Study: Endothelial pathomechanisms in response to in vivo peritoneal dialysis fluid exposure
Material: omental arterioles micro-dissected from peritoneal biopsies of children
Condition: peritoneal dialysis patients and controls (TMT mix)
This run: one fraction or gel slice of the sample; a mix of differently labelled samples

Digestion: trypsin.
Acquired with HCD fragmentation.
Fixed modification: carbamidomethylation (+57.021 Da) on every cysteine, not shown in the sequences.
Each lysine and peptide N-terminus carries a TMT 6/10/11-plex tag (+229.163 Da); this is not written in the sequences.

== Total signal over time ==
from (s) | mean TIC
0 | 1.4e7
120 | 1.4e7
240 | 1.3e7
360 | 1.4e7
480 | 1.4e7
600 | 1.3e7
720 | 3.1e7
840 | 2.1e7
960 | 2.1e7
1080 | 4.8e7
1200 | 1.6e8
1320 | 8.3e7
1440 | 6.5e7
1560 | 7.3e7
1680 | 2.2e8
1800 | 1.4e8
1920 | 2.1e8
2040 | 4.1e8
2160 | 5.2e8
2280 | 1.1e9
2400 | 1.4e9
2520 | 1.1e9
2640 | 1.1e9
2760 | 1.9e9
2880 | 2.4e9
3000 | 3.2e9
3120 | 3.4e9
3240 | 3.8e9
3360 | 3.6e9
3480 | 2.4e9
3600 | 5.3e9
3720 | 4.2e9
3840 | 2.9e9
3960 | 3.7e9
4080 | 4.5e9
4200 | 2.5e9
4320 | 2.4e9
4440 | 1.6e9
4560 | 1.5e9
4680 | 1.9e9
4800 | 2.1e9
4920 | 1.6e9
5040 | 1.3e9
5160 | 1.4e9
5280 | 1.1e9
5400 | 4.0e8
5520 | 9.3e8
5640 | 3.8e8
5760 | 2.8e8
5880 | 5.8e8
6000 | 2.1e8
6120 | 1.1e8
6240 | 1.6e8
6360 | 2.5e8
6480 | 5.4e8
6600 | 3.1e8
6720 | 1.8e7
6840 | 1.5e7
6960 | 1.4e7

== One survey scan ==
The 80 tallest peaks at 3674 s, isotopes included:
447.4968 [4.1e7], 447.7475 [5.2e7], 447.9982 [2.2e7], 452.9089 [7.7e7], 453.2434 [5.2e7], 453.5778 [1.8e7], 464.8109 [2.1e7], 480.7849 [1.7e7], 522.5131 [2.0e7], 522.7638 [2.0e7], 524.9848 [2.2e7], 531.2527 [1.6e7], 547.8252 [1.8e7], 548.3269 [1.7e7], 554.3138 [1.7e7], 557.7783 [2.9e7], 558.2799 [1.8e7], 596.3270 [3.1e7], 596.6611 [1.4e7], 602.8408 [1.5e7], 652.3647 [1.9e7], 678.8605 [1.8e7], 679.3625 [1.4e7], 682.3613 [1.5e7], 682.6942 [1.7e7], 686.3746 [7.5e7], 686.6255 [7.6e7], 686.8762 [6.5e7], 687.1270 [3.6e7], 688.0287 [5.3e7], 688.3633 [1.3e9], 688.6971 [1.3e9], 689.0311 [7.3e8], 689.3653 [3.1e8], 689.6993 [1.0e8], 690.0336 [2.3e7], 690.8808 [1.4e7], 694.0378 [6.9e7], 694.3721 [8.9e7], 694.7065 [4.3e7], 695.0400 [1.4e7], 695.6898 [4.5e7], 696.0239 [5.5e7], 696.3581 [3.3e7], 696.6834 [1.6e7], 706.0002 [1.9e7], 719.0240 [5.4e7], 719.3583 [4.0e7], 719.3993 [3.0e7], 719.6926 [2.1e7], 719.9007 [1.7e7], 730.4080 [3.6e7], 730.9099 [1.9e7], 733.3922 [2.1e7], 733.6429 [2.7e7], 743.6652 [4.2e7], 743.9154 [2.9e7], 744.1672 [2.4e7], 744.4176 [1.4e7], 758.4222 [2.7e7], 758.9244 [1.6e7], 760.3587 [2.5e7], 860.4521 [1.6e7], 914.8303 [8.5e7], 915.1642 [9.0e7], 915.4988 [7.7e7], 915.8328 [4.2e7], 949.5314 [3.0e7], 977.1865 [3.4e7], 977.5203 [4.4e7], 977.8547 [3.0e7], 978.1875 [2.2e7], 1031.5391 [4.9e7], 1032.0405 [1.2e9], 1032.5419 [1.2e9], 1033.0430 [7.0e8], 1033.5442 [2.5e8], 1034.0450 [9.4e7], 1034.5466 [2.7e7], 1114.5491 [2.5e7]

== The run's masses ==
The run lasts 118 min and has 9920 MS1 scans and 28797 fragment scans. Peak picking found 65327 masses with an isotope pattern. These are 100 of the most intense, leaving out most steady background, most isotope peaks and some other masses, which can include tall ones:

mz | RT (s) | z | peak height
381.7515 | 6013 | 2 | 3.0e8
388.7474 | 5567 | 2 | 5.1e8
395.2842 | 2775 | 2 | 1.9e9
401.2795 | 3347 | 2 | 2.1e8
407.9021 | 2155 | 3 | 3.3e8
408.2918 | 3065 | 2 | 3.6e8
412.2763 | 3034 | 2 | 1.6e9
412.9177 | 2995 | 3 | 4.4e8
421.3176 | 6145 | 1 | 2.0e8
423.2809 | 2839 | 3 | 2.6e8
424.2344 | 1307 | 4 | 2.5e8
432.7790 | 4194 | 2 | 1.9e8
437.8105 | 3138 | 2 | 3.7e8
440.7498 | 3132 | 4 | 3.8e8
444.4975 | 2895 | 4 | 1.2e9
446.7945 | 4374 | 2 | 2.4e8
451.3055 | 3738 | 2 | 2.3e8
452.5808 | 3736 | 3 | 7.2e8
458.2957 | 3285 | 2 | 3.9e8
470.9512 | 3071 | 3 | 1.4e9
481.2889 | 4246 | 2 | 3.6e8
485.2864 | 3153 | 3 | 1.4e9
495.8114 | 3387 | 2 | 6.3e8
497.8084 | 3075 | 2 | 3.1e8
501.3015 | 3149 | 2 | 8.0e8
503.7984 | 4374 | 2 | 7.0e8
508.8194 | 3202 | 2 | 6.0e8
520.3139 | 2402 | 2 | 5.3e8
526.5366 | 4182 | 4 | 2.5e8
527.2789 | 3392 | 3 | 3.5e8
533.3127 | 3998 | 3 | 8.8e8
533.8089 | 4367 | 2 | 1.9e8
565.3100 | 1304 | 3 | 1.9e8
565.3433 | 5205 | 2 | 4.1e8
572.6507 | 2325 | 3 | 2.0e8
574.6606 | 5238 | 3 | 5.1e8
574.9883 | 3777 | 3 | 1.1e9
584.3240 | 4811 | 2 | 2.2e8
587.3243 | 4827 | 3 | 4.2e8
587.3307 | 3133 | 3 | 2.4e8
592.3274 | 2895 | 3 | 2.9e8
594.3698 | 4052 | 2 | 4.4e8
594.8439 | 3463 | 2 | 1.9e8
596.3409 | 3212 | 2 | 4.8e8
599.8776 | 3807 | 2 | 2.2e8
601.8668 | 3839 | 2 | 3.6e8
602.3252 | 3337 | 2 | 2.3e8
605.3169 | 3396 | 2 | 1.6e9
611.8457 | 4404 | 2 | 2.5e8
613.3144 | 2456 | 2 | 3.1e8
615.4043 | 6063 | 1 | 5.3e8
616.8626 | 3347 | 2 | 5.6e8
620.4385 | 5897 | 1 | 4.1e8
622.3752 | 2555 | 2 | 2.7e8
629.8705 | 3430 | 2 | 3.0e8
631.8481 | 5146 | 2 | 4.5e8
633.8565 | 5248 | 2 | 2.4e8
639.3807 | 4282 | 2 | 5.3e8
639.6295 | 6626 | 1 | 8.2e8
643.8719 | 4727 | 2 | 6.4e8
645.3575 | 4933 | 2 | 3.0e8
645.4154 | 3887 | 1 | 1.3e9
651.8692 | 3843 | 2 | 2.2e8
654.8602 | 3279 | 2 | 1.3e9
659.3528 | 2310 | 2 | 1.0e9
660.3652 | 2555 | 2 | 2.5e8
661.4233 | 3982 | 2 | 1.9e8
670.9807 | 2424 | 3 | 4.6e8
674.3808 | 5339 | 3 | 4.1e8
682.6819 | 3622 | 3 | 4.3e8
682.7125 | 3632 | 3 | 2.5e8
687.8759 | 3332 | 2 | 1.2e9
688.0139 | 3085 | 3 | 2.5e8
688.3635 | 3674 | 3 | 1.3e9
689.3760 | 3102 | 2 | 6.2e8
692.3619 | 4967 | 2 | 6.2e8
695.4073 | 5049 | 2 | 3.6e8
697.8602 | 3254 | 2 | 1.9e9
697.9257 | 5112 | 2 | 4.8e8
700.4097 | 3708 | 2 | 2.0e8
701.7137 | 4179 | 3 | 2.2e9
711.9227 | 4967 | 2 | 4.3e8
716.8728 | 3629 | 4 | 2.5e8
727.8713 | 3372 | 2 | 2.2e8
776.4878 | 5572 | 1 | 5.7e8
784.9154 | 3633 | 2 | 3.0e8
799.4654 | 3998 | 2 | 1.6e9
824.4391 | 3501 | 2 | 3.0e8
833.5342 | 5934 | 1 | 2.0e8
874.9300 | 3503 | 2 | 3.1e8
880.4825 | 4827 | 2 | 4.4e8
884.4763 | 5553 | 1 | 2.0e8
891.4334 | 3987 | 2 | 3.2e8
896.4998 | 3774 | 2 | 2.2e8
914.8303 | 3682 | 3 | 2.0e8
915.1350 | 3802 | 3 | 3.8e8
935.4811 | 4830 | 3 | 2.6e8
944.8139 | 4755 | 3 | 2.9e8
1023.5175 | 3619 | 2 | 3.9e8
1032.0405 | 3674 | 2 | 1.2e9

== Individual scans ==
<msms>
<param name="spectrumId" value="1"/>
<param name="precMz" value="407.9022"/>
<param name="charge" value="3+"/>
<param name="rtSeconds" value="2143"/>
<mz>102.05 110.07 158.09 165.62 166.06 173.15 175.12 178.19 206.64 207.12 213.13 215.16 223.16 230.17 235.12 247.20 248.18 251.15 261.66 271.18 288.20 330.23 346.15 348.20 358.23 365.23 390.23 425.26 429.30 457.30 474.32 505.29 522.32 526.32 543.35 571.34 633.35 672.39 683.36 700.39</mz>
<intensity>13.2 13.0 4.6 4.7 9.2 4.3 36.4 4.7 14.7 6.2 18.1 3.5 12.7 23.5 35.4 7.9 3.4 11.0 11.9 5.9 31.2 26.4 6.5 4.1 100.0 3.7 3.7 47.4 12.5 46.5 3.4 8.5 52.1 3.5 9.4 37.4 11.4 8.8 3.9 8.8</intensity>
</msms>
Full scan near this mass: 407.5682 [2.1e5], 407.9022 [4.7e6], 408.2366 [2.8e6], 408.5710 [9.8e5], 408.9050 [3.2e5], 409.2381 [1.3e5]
Identified fragments:
m/z 175.12: y1
m/z 288.20: y2
m/z 425.26: y3
m/z 213.13: y3²⁺
m/z 522.32: y4
m/z 261.66: y4²⁺
m/z 358.23: b1
m/z 457.30: b2
m/z 571.34: b3
m/z 700.39: b4
m/z 158.09: y1-NH3
m/z 271.18: y2-NH3
m/z 505.29: y4-NH3
m/z 633.35: y5-H2O
m/z 683.36: b4-NH3
m/z 330.23: a1
m/z 429.30: a2
m/z 543.35: a3
m/z 672.39: a4
m/z 207.12: int(PH-CO)
m/z 223.16: int(HI-CO)
m/z 235.12: int(PH)
m/z 251.15: int(HI)
m/z 348.20: int(PHI)
m/z 102.05: imm E
m/z 110.07: imm H
m/z 230.17: cleaved tag
Proposed sequence: QVNEPHIR (almost certain)

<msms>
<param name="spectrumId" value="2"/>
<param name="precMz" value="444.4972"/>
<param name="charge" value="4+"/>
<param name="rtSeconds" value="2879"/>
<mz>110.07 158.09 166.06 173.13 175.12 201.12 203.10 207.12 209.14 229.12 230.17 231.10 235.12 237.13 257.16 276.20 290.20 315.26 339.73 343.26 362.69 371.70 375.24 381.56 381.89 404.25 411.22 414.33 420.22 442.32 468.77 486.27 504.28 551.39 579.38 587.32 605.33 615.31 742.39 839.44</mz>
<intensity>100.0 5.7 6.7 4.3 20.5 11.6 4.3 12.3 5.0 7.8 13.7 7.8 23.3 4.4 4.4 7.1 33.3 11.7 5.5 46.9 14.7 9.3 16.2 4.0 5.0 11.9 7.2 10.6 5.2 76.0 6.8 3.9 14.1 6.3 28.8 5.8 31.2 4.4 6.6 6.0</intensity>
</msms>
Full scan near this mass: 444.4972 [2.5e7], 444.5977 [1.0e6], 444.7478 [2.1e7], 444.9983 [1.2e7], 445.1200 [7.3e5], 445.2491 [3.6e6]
Identified fragments:
m/z 175.12: y1
m/z 375.24: y3
m/z 504.28: y4
m/z 605.33: y5
m/z 742.39: y6
m/z 371.70: y6²⁺
m/z 839.44: y7
m/z 420.22: y7²⁺
m/z 343.26: b1
m/z 442.32: b2
m/z 579.38: b3
m/z 290.20: b3²⁺
m/z 339.73: b4²⁺
m/z 404.25: b5²⁺
m/z 468.77: b6²⁺
m/z 158.09: y1-NH3
m/z 257.16: y2-NH3
m/z 486.27: y4-H2O
m/z 587.32: y5-H2O
m/z 362.69: y6-H2O²⁺
m/z 411.22: y7-H2O²⁺
m/z 315.26: a1
m/z 414.33: a2
m/z 551.39: a3
m/z 173.13: int(TV-CO)
m/z 201.12: int(TV)
m/z 203.10: int(TE-CO)
m/z 207.12: int(PH-CO)
m/z 209.14: int(VH-CO)
m/z 229.12: int(VE)
m/z 231.10: int(TE)
m/z 235.12: int(PH)
m/z 237.13: int(VH)
m/z 110.07: imm H
m/z 230.17: cleaved tag
Proposed sequence: LVHVEEPHTETVR (almost certain)

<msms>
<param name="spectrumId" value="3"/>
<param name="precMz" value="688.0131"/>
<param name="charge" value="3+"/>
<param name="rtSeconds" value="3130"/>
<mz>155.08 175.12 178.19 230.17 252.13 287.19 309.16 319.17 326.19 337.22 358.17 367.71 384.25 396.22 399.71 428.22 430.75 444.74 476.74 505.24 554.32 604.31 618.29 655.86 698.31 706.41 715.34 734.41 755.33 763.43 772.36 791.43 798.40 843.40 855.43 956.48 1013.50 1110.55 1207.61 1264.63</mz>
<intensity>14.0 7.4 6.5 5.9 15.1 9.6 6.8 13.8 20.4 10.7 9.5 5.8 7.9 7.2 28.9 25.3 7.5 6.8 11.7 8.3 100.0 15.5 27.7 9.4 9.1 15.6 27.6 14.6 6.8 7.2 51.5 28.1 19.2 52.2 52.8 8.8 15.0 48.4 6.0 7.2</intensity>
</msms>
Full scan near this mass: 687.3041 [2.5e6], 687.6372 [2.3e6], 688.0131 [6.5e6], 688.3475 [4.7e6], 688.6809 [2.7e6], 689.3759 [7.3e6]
Identified fragments:
m/z 175.12: y1
m/z 319.17: y3
m/z 505.24: y5
m/z 618.29: y6
m/z 715.34: y7
m/z 358.17: y7²⁺
m/z 772.36: y8
m/z 843.40: y9
m/z 956.48: y10
m/z 1013.50: y11
m/z 1110.55: y12
m/z 1207.61: y13
m/z 604.31: y13²⁺
m/z 1264.63: y14
m/z 287.19: b1
m/z 384.25: b2
m/z 554.32: b4
m/z 798.40: b6
m/z 855.43: b7
m/z 698.31: y7-NH3
m/z 755.33: y8-NH3
m/z 734.41: b6-CH4SO
m/z 791.43: b7-CH4SO
m/z 155.08: int(GP)
m/z 252.13: int(GPP)
m/z 309.16: int(GPPG)
m/z 230.17: cleaved tag
Proposed sequence: GPP[+15.9949]GPM[+15.9949]GPPGLAGPP[+15.9949]GESGR (more likely than not) or GPP[+15.9949]GP[+15.9949]MGPPGLAGPP[+15.9949]GESGR (less likely)
The site of the modification is ambiguous.

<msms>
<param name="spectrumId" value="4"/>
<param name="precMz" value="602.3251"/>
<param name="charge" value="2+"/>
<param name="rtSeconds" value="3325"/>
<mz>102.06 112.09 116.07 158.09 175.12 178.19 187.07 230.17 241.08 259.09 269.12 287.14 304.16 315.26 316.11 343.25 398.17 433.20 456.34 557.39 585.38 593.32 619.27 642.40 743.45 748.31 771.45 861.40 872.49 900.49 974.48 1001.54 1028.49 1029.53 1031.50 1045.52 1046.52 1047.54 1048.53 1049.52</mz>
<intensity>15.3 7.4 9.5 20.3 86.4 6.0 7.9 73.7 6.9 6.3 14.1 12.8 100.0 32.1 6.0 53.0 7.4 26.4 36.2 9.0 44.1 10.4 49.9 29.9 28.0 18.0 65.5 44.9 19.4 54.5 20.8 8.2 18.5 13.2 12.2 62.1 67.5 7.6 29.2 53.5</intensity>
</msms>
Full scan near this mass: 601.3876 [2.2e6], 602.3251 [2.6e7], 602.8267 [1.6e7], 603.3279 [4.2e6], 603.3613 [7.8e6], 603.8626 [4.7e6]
Identified fragments:
m/z 175.12: y1
m/z 304.16: y2
m/z 433.20: y3
m/z 619.27: y5
m/z 748.31: y6
m/z 861.40: y7
m/z 343.25: b1
m/z 456.34: b2
m/z 585.38: b3
m/z 642.40: b4
m/z 771.45: b5
m/z 900.49: b6
m/z 1029.53: b7
m/z 158.09: y1-NH3
m/z 287.14: y2-NH3
m/z 315.26: a1
m/z 557.39: a3
m/z 743.45: a5
m/z 872.49: a6
m/z 1001.54: a7
m/z 593.32: p-H2O²⁺
m/z 187.07: int(EG)
m/z 241.08: int(EE-H2O)
m/z 259.09: int(EE)
m/z 316.11: int(EGE)
m/z 102.06: imm E
m/z 112.09: imm R-NH3
m/z 230.17: cleaved tag
Proposed sequence: LLEGEEER (almost certain)

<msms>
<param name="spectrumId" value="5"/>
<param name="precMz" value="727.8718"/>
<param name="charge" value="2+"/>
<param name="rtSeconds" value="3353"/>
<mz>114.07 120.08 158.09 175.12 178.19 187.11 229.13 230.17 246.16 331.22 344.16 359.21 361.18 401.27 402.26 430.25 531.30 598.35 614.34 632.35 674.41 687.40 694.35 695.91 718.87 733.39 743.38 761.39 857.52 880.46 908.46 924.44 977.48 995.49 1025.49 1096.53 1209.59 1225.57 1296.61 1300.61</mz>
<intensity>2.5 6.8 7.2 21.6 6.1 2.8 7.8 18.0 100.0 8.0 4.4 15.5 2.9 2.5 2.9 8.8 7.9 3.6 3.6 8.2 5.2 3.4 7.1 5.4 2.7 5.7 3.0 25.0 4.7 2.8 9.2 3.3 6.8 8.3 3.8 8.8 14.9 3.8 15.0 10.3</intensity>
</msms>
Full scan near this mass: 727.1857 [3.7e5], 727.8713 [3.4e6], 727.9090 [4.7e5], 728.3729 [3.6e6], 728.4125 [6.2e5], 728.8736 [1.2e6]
Identified fragments:
m/z 175.12: y1
m/z 246.16: y2
m/z 361.18: y3
m/z 694.35: y6
m/z 924.44: y8
m/z 1025.49: y9
m/z 1096.53: y10
m/z 359.21: b1
m/z 430.25: b2
m/z 531.30: b3
m/z 632.35: b4
m/z 761.39: b5
m/z 908.46: b6
m/z 995.49: b7
m/z 1209.59: b9
m/z 158.09: y1-NH3
m/z 229.13: y2-NH3
m/z 344.16: y3-NH3
m/z 614.34: b4-H2O
m/z 743.38: b5-H2O
m/z 977.48: b7-H2O
m/z 331.22: a1
m/z 402.26: a2
m/z 733.39: a5
m/z 880.46: a6
m/z 718.87: p-H2O²⁺
m/z 187.11: int(SV)
m/z 120.08: imm F
m/z 230.17: cleaved tag
Proposed sequence: EATTEFSVDAR (almost certain)

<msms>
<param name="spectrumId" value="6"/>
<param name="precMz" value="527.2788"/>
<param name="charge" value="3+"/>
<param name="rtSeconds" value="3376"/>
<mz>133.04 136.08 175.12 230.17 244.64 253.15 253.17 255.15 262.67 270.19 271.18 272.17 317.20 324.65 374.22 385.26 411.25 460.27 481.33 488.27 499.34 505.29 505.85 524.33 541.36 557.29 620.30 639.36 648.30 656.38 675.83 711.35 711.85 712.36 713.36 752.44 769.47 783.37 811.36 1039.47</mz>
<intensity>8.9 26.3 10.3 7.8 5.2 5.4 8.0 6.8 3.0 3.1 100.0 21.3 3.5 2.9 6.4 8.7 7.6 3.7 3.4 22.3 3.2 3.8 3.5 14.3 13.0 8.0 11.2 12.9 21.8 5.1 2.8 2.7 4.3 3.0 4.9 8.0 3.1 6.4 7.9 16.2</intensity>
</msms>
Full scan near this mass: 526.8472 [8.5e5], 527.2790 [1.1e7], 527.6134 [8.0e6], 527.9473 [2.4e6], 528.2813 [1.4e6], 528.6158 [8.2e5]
Identified fragments:
m/z 175.12: y1
m/z 272.17: y2
m/z 541.36: y4
m/z 271.18: y4²⁺
m/z 656.38: y5
m/z 769.47: y6
m/z 317.20: b1
m/z 374.22: b2
m/z 488.27: b3
m/z 648.30: b4
m/z 811.36: b5
m/z 1039.47: b7
m/z 255.15: y2-NH3
m/z 411.25: y3-NH3
m/z 524.33: y4-NH3
m/z 262.67: y4-NH3²⁺
m/z 639.36: y5-NH3
m/z 752.44: y6-NH3
m/z 460.27: a3
m/z 620.30: a4
m/z 783.37: a5
m/z 270.19: int(IR)
m/z 133.04: imm C(cam)
m/z 136.08: imm Y
m/z 230.17: cleaved tag
Proposed sequence: SGNCYLDIRPR (almost certain)

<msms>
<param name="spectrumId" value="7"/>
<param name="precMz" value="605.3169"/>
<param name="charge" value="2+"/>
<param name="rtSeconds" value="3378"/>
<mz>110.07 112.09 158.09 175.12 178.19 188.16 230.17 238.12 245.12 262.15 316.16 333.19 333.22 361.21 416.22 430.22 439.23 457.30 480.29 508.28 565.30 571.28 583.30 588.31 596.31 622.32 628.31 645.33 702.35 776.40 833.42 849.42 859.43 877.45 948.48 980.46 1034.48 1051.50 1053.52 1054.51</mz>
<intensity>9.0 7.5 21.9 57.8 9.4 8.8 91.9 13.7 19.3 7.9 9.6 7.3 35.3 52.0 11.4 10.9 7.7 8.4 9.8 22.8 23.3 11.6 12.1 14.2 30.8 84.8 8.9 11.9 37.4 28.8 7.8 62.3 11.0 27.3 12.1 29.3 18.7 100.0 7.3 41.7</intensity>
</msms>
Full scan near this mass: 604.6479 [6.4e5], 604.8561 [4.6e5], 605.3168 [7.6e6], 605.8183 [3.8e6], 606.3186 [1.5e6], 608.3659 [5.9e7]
Identified fragments:
m/z 175.12: y1
m/z 262.15: y2
m/z 333.19: y3
m/z 588.31: y6
m/z 645.33: y7
m/z 702.35: y8
m/z 849.42: y9
m/z 361.21: b1
m/z 508.28: b2
m/z 565.30: b3
m/z 622.32: b4
m/z 776.40: b6
m/z 877.45: b7
m/z 948.48: b8
m/z 158.09: y1-NH3
m/z 245.12: y2-NH3
m/z 316.16: y3-NH3
m/z 416.22: y4-H2O
m/z 571.28: y6-NH3
m/z 628.31: y7-NH3
m/z 859.43: b7-H2O
m/z 333.22: a1
m/z 480.29: a2
m/z 596.31: p-H2O²⁺
m/z 112.09: imm R-NH3
m/z 230.17: cleaved tag
Proposed sequence: MFGGPGTASR (almost certain)

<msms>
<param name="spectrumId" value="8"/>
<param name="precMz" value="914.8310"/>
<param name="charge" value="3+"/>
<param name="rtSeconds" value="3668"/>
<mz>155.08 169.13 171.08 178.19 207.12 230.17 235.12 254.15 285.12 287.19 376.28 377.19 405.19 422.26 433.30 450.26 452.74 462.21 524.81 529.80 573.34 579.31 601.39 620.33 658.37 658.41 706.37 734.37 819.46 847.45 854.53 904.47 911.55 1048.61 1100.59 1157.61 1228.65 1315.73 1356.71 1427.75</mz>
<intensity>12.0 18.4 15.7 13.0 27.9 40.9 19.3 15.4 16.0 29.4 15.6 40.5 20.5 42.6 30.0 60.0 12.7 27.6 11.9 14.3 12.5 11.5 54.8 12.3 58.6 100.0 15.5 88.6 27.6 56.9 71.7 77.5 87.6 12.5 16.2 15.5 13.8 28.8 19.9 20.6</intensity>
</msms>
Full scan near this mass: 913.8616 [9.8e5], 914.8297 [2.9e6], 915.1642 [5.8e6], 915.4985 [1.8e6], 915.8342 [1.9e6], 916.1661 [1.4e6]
Identified fragments:
m/z 376.28: y1
m/z 433.30: y2
m/z 601.39: y4
m/z 658.41: y5
m/z 854.53: y7
m/z 911.55: y8
m/z 1048.61: y9
m/z 524.81: y9²⁺
m/z 573.34: y10²⁺
m/z 1315.73: y12
m/z 658.37: y12²⁺
m/z 287.19: b1
m/z 450.26: b2
m/z 620.33: b4
m/z 734.37: b5
m/z 847.45: b6
m/z 904.47: b7
m/z 1100.59: b9
m/z 1157.61: b10
m/z 1228.65: b11
m/z 1356.71: b13
m/z 1427.75: b14
m/z 422.26: a2
m/z 706.37: a5
m/z 819.46: a6
m/z 155.08: int(GP)
m/z 171.08: int(P[+15.9949]G)
m/z 207.12: int(PH-CO)
m/z 235.12: int(PH)
m/z 254.15: int(GPV)
m/z 285.12: int(P[+15.9949]GN)
m/z 405.19: int(P[+15.9949]GPH)
m/z 462.21: int(P[+15.9949]GPHG)
m/z 230.17: cleaved tag
Proposed sequence: GYP[+15.9949]GNIGPVGAAGAP[+15.9949]GPHGPVGPAGK (more likely than not)

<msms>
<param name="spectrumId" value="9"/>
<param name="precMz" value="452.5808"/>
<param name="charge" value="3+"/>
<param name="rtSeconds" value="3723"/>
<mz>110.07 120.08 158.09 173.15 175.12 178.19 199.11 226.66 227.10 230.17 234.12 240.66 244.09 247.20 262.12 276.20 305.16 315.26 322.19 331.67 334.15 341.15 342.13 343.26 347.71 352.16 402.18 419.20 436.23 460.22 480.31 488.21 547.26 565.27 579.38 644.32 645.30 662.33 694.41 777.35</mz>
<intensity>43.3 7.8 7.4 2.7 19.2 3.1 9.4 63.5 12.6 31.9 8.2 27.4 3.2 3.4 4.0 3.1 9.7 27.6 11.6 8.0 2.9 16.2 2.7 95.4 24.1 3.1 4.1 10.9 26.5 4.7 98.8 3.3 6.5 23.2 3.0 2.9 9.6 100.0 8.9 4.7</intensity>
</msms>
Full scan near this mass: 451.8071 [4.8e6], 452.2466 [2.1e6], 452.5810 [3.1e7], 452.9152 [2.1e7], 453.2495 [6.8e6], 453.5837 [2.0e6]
Identified fragments:
m/z 175.12: y1
m/z 322.19: y2
m/z 436.23: y3
m/z 565.27: y4
m/z 662.33: y5
m/z 331.67: y5²⁺
m/z 777.35: y6
m/z 343.26: b1
m/z 480.31: b2
m/z 240.66: b2²⁺
m/z 579.38: b3
m/z 694.41: b4
m/z 347.71: b4²⁺
m/z 158.09: y1-NH3
m/z 305.16: y2-NH3
m/z 419.20: y3-NH3
m/z 547.26: y4-H2O
m/z 644.32: y5-H2O
m/z 645.30: y5-NH3
m/z 315.26: a1
m/z 199.11: int(PE-CO)
m/z 227.10: int(PE)
m/z 234.12: int(NF-CO)
m/z 244.09: int(EN)
m/z 262.12: int(NF)
m/z 341.15: int(PEN)
m/z 342.13: int(DPE)
m/z 352.16: int(HVD)
m/z 488.21: int(PENF)
m/z 110.07: imm H
m/z 120.08: imm F
m/z 230.17: cleaved tag
Proposed sequence: LHVDPENFR (almost certain)

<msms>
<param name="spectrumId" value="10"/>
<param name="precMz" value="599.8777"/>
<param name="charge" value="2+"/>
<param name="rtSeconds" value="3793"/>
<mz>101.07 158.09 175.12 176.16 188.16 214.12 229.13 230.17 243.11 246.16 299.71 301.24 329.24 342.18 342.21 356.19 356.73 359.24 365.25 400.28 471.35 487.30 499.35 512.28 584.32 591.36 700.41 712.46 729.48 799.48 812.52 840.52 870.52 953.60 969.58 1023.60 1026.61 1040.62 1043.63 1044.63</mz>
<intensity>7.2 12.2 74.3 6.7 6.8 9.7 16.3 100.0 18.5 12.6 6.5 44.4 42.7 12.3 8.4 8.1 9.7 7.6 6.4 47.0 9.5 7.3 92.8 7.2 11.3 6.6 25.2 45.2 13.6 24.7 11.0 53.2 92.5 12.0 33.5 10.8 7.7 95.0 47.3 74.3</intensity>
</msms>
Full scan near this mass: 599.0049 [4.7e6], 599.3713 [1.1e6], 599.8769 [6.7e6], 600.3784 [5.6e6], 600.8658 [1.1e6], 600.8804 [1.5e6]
Identified fragments:
m/z 175.12: y1
m/z 246.16: y2
m/z 359.24: y3
m/z 487.30: y4
m/z 700.41: y6
m/z 799.48: y7
m/z 870.52: y8
m/z 329.24: b1
m/z 400.28: b2
m/z 499.35: b3
m/z 712.46: b5
m/z 840.52: b6
m/z 953.60: b7
m/z 158.09: y1-NH3
m/z 229.13: y2-NH3
m/z 342.21: y3-NH3
m/z 584.32: y5-NH3
m/z 301.24: a1
m/z 471.35: a3
m/z 812.52: a6
m/z 591.36: p-NH3²⁺
m/z 214.12: int(VN)
m/z 243.11: int(NQ)
m/z 342.18: int(VNQ)
m/z 356.19: int(NQI)
m/z 101.07: imm Q
m/z 230.17: cleaved tag
Proposed sequence: VAVVNQIAR (almost certain)

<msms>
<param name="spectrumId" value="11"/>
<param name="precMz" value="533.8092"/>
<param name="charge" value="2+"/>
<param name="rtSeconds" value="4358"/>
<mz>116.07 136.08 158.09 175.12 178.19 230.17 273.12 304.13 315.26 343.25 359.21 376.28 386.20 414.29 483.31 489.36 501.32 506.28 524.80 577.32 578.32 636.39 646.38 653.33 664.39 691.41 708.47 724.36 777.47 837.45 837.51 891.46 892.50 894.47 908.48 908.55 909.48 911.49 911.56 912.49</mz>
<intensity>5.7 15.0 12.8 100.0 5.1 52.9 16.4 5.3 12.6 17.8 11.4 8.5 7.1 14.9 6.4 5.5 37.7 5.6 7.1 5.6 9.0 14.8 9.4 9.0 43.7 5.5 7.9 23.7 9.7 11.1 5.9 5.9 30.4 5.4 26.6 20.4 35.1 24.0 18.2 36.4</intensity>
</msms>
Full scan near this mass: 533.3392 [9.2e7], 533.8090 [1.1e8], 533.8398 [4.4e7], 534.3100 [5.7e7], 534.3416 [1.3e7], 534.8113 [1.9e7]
Identified fragments:
m/z 175.12: y1
m/z 653.33: y5
m/z 724.36: y6
m/z 343.25: b1
m/z 414.29: b2
m/z 501.32: b3
m/z 664.39: b4
m/z 777.47: b5
m/z 892.50: b6
m/z 158.09: y1-NH3
m/z 273.12: y2-NH3
m/z 386.20: y3-NH3
m/z 483.31: b3-H2O
m/z 646.38: b4-H2O
m/z 315.26: a1
m/z 636.39: a4
m/z 524.80: p-H2O²⁺
m/z 136.08: imm Y
m/z 230.17: cleaved tag
Proposed sequence: LASYLDR (almost certain)

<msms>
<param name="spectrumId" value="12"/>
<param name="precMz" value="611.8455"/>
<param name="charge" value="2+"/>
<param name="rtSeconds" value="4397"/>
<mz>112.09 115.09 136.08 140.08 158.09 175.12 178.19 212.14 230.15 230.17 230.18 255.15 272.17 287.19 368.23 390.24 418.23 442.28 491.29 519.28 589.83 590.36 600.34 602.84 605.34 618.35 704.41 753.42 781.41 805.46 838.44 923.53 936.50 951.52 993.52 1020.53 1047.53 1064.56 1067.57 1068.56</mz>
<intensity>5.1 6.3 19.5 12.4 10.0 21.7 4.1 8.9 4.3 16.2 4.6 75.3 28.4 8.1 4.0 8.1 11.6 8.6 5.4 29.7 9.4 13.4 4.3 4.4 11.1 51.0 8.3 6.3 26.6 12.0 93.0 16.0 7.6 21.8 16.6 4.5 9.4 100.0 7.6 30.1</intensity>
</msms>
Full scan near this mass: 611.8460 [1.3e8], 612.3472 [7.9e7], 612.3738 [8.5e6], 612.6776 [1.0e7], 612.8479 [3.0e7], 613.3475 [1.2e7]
Identified fragments:
m/z 175.12: y1
m/z 272.17: y2
m/z 442.28: y4
m/z 605.34: y5
m/z 704.41: y6
m/z 805.46: y7
m/z 936.50: y8
m/z 287.19: b1
m/z 418.23: b2
m/z 519.28: b3
m/z 618.35: b4
m/z 781.41: b5
m/z 838.44: b6
m/z 951.52: b7
m/z 158.09: y1-NH3
m/z 255.15: y2-NH3
m/z 368.23: y3-NH3
m/z 600.34: b4-H2O
m/z 390.24: a2
m/z 491.29: a3
m/z 590.36: a4
m/z 753.42: a5
m/z 923.53: a7
m/z 602.84: p-H2O²⁺
m/z 112.09: imm R-NH3
m/z 136.08: imm Y
m/z 230.17: cleaved tag
Proposed sequence: GMTVYGLPR (almost certain)

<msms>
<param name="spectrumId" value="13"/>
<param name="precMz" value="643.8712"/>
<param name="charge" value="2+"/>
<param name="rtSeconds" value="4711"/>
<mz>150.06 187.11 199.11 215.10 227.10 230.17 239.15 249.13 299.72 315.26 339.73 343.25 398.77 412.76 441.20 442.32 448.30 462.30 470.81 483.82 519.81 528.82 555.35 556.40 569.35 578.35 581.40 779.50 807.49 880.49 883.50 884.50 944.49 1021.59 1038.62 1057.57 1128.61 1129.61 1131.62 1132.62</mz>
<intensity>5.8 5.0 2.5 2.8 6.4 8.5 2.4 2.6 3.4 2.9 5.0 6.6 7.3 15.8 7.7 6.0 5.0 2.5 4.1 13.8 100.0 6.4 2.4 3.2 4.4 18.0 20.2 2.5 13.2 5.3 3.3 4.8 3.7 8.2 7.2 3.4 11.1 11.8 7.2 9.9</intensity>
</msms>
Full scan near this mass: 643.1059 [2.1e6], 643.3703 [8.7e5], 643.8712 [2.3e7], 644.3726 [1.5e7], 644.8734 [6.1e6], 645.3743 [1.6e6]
Identified fragments:
m/z 150.06: y1
m/z 249.13: y2
m/z 944.49: y8
m/z 343.25: b1
m/z 442.32: b2
m/z 412.76: b5²⁺
m/z 462.30: b6²⁺
m/z 1038.62: b7
m/z 519.81: b7²⁺
m/z 569.35: b8²⁺
m/z 581.40: b3-NH3
m/z 339.73: b4-NH3²⁺
m/z 807.49: b5-NH3
m/z 1021.59: b7-NH3
m/z 315.26: a1
m/z 187.11: int(VD-CO)
m/z 199.11: int(PE-CO)
m/z 215.10: int(VD)
m/z 227.10: int(PE)
m/z 441.20: int(PEVD)
m/z 230.17: cleaved tag
Proposed sequence: LVRPEVDVM (almost certain)

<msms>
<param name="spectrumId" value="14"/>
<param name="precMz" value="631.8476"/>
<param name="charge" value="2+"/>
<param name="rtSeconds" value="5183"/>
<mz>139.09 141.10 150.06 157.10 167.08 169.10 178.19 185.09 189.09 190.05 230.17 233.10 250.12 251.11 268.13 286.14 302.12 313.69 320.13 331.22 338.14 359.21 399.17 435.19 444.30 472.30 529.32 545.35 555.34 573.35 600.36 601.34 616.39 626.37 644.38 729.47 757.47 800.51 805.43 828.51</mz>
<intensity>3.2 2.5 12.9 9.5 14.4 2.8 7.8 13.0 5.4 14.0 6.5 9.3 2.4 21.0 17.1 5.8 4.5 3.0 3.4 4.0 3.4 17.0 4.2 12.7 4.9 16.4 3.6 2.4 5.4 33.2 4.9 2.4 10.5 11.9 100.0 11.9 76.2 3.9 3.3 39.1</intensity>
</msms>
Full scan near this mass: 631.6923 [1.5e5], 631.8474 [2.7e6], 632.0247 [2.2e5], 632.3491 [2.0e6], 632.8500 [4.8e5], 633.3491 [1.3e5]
Identified fragments:
m/z 150.06: y1
m/z 251.11: y2
m/z 338.14: y3
m/z 435.19: y4
m/z 359.21: b1
m/z 472.30: b2
m/z 573.35: b3
m/z 644.38: b4
m/z 757.47: b5
m/z 828.51: b6
m/z 233.10: y2-H2O
m/z 320.13: y3-H2O
m/z 555.34: b3-H2O
m/z 626.37: b4-H2O
m/z 331.22: a1
m/z 444.30: a2
m/z 545.35: a3
m/z 616.39: a4
m/z 729.47: a5
m/z 800.51: a6
m/z 141.10: int(AP-CO)
m/z 157.10: int(PS-CO)
m/z 167.08: int(PS-H2O)
m/z 169.10: int(AP)
m/z 185.09: int(PS)
m/z 189.09: int(ST)
m/z 268.13: int(PST-H2O)
m/z 286.14: int(PST)
m/z 230.17: cleaved tag
Proposed sequence: EITALAPSTM (almost certain)

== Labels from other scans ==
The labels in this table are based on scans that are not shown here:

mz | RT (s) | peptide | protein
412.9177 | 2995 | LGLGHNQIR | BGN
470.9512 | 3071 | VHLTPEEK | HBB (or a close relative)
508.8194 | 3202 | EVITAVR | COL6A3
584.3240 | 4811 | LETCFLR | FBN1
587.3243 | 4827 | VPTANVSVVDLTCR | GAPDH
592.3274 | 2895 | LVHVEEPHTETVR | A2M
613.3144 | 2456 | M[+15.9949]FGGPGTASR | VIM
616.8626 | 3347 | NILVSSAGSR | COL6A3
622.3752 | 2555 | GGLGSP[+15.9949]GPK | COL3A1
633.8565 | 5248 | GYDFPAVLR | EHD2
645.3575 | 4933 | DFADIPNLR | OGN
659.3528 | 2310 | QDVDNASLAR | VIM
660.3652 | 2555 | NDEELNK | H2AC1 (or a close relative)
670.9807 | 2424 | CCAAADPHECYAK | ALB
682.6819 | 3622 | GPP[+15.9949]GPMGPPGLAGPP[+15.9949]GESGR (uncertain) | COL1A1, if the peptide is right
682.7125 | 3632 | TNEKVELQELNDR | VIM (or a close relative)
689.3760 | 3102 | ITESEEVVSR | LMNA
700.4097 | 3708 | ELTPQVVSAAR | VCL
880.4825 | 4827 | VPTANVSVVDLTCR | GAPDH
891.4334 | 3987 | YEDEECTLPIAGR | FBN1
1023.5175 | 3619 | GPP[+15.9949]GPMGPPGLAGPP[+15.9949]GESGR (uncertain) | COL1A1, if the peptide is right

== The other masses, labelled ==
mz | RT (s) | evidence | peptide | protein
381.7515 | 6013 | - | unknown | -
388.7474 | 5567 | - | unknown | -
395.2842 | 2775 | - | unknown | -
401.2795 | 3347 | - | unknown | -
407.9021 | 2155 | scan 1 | QVNEPHIR | COL6A1
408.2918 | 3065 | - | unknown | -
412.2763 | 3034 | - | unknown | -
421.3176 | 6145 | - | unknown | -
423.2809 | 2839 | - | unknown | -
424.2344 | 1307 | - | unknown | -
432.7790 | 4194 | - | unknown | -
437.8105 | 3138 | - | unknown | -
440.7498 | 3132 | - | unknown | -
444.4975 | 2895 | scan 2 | LVHVEEPHTETVR | A2M
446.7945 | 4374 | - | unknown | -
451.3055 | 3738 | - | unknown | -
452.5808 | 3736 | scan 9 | LHVDPENFR | HBB (or a close relative)
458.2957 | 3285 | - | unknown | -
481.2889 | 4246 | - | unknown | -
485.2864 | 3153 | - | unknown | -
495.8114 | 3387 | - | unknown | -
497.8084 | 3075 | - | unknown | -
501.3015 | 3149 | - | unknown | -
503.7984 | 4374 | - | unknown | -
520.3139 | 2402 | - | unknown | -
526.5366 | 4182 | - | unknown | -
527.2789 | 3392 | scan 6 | SGNCYLDIRPR | FBN1
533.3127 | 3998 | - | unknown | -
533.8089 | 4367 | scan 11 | LASYLDR | KRT18 (or a close relative)
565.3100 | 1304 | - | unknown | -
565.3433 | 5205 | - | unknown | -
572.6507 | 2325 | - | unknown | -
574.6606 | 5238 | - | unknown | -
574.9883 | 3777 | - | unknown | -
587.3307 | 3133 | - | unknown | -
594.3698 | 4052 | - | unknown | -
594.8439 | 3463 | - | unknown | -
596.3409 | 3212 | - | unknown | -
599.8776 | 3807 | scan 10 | VAVVNQIAR | SPTBN1
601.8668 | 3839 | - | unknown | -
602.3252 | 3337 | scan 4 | LLEGEEER | LMNA (or a close relative)
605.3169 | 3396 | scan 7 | MFGGPGTASR | VIM
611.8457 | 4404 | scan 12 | GMTVYGLPR | CNN1
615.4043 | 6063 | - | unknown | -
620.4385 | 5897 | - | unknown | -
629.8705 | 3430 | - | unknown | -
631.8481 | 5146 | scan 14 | EITALAPSTM | ACTB (or a close relative)
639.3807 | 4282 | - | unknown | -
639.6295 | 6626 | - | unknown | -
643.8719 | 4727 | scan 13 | LVRPEVDVM | ALB
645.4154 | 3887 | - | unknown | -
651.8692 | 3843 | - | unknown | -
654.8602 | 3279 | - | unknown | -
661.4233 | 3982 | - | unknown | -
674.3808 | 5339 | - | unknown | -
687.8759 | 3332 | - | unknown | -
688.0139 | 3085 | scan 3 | GPP[+15.9949]GPM[+15.9949]GPPGLAGPP[+15.9949]GESGR (uncertain) | COL1A1, if the peptide is right
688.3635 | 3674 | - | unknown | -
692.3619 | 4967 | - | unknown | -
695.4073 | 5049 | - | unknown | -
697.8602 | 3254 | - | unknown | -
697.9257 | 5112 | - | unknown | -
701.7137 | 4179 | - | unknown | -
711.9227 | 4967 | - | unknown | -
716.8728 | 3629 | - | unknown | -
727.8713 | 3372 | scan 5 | EATTEFSVDAR | FLNA
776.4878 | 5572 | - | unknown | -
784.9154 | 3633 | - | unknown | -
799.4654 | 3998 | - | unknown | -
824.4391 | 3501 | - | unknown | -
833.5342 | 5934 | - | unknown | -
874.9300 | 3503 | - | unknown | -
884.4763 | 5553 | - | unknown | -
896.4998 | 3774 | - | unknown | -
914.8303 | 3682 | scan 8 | GYP[+15.9949]GNIGPVGAAGAP[+15.9949]GPHGPVGPAGK (uncertain) | COL1A2, if the peptide is right
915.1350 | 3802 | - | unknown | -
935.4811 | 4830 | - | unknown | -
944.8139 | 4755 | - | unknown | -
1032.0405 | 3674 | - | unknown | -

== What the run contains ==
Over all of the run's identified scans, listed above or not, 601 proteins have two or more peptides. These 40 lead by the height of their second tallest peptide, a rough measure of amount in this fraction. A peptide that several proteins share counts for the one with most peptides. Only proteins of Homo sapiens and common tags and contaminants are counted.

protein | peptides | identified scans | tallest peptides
Vimentin (VIM, P08670) | 18 | 60 | 1.6e9 1.0e9 2.5e8
Hemoglobin subunit beta (HBB, P68871) | 12 | 42 | 1.4e9 8.7e8 7.2e8
Collagen alpha-3(VI) chain (COL6A3, P12111) | 27 | 35 | 6.0e8 5.6e8 8.0e7
Albumin (ALB, P02768) | 32 | 65 | 6.4e8 4.6e8 1.7e8
Fibrillin-1 (FBN1, P35555) | 31 | 67 | 3.5e8 3.2e8 2.2e8
Prelamin-A/C (LMNA, P02545) | 12 | 19 | 6.2e8 2.3e8 9.6e7
Histone H2A type 1-A (H2AC1, Q96QV6) (or a close relative) | 5 | 7 | 2.5e8 1.8e8 2.3e6
Glyceraldehyde-3-phosphate dehydrogenase (GAPDH, P04406) | 2 | 5 | 4.4e8 1.8e8
Collagen alpha-1(III) chain (COL3A1, P02461) | 15 | 28 | 2.7e8 1.7e8 1.3e8
Spectrin beta chain, non-erythrocytic 1 (SPTBN1, Q01082) | 14 | 23 | 2.2e8 1.4e8 4.4e7
Alpha-2-macroglobulin (A2M, P01023) | 9 | 21 | 1.2e9 1.4e8 1.4e7
Biglycan (BGN, P21810) | 3 | 6 | 4.4e8 1.2e8 7.1e7
Basement membrane-specific heparan sulfate proteoglycan core protein (HSPG2, P98160) | 24 | 40 | 1.6e8 1.1e8 8.0e7
Perilipin-1 (PLIN1, O60240) | 8 | 13 | 1.0e8 9.9e7 2.1e7
Collagen alpha-1(I) chain (COL1A1, P02452) | 17 | 47 | 4.3e8 8.0e7 4.4e7
Hemoglobin subunit alpha (HBA1, P69905) | 4 | 16 | 9.1e7 7.5e7 2.2e6
Filamin-A (FLNA, P21333) | 18 | 28 | 2.2e8 7.4e7 2.4e7
Trifunctional enzyme subunit alpha, mitochondrial (HADHA, P40939) | 7 | 8 | 1.1e8 6.2e7 5.3e7
Collagen alpha-2(I) chain (COL1A2, P08123) | 16 | 26 | 2.0e8 5.6e7 2.4e7
Perilipin-4 (PLIN4, Q96Q06) | 8 | 13 | 8.6e7 5.6e7 4.6e7
Creatine kinase U-type, mitochondrial (CKMT1A, P12532) | 3 | 10 | 6.0e7 5.4e7 1.5e6
Myosin-11 (MYH11, P35749) | 14 | 20 | 7.0e7 5.2e7 1.0e7
Keratin, type I cytoskeletal 19 (KRT19, P08727) | 7 | 11 | 6.0e7 5.0e7 2.6e7
Vinculin (VCL, P18206) | 18 | 31 | 2.0e8 4.7e7 1.1e7
Aconitate hydratase, mitochondrial (ACO2, Q99798) | 6 | 17 | 9.9e7 4.7e7 3.3e7
Actin, aortic smooth muscle (ACTA2, P62736) (or a close relative) | 4 | 16 | 1.4e8 4.7e7 8.3e6
Myosin-9 (MYH9, P35579) | 13 | 21 | 1.2e8 4.4e7 2.1e7
Gelsolin (GSN, P06396) | 6 | 7 | 1.0e8 4.2e7 2.2e7
Tenascin-X (TNXB, P22105) | 14 | 19 | 7.5e7 4.0e7 7.4e6
Actin, cytoplasmic 1 (ACTB, P60709) | 12 | 31 | 4.5e8 3.8e7 1.3e7
Vitronectin (VTN, P04004) | 3 | 6 | 6.9e7 3.7e7 5.6e6
Laminin subunit beta-2 (LAMB2, P55268) | 9 | 11 | 6.3e7 3.6e7 2.2e7
Fibronectin (FN1, P02751) | 8 | 10 | 5.2e7 3.6e7 3.9e6
Lumican (LUM, P51884) | 6 | 9 | 6.1e7 3.6e7 9.2e6
Long-chain-fatty-acid--CoA ligase 1 (ACSL1, P33121) | 9 | 14 | 5.9e7 3.5e7 2.7e7
Dihydrolipoyllysine-residue acetyltransferase component of pyruvate dehydrogenase complex, mitochondrial (DLAT, P10515) | 4 | 5 | 4.5e7 3.5e7 1.0e7
L-lactate dehydrogenase B chain (LDHB, P07195) | 3 | 4 | 6.3e7 3.5e7 1.6e6
Collagen alpha-1(VI) chain (COL6A1, P12109) | 7 | 12 | 3.3e8 3.3e7 5.1e6
Elongation factor 2 (EEF2, P13639) | 5 | 5 | 4.4e7 3.3e7 4.8e6
Delta(3,5)-Delta(2,4)-dienoyl-CoA isomerase, mitochondrial (ECH1, Q13011) | 5 | 8 | 6.7e7 3.1e7 1.1e7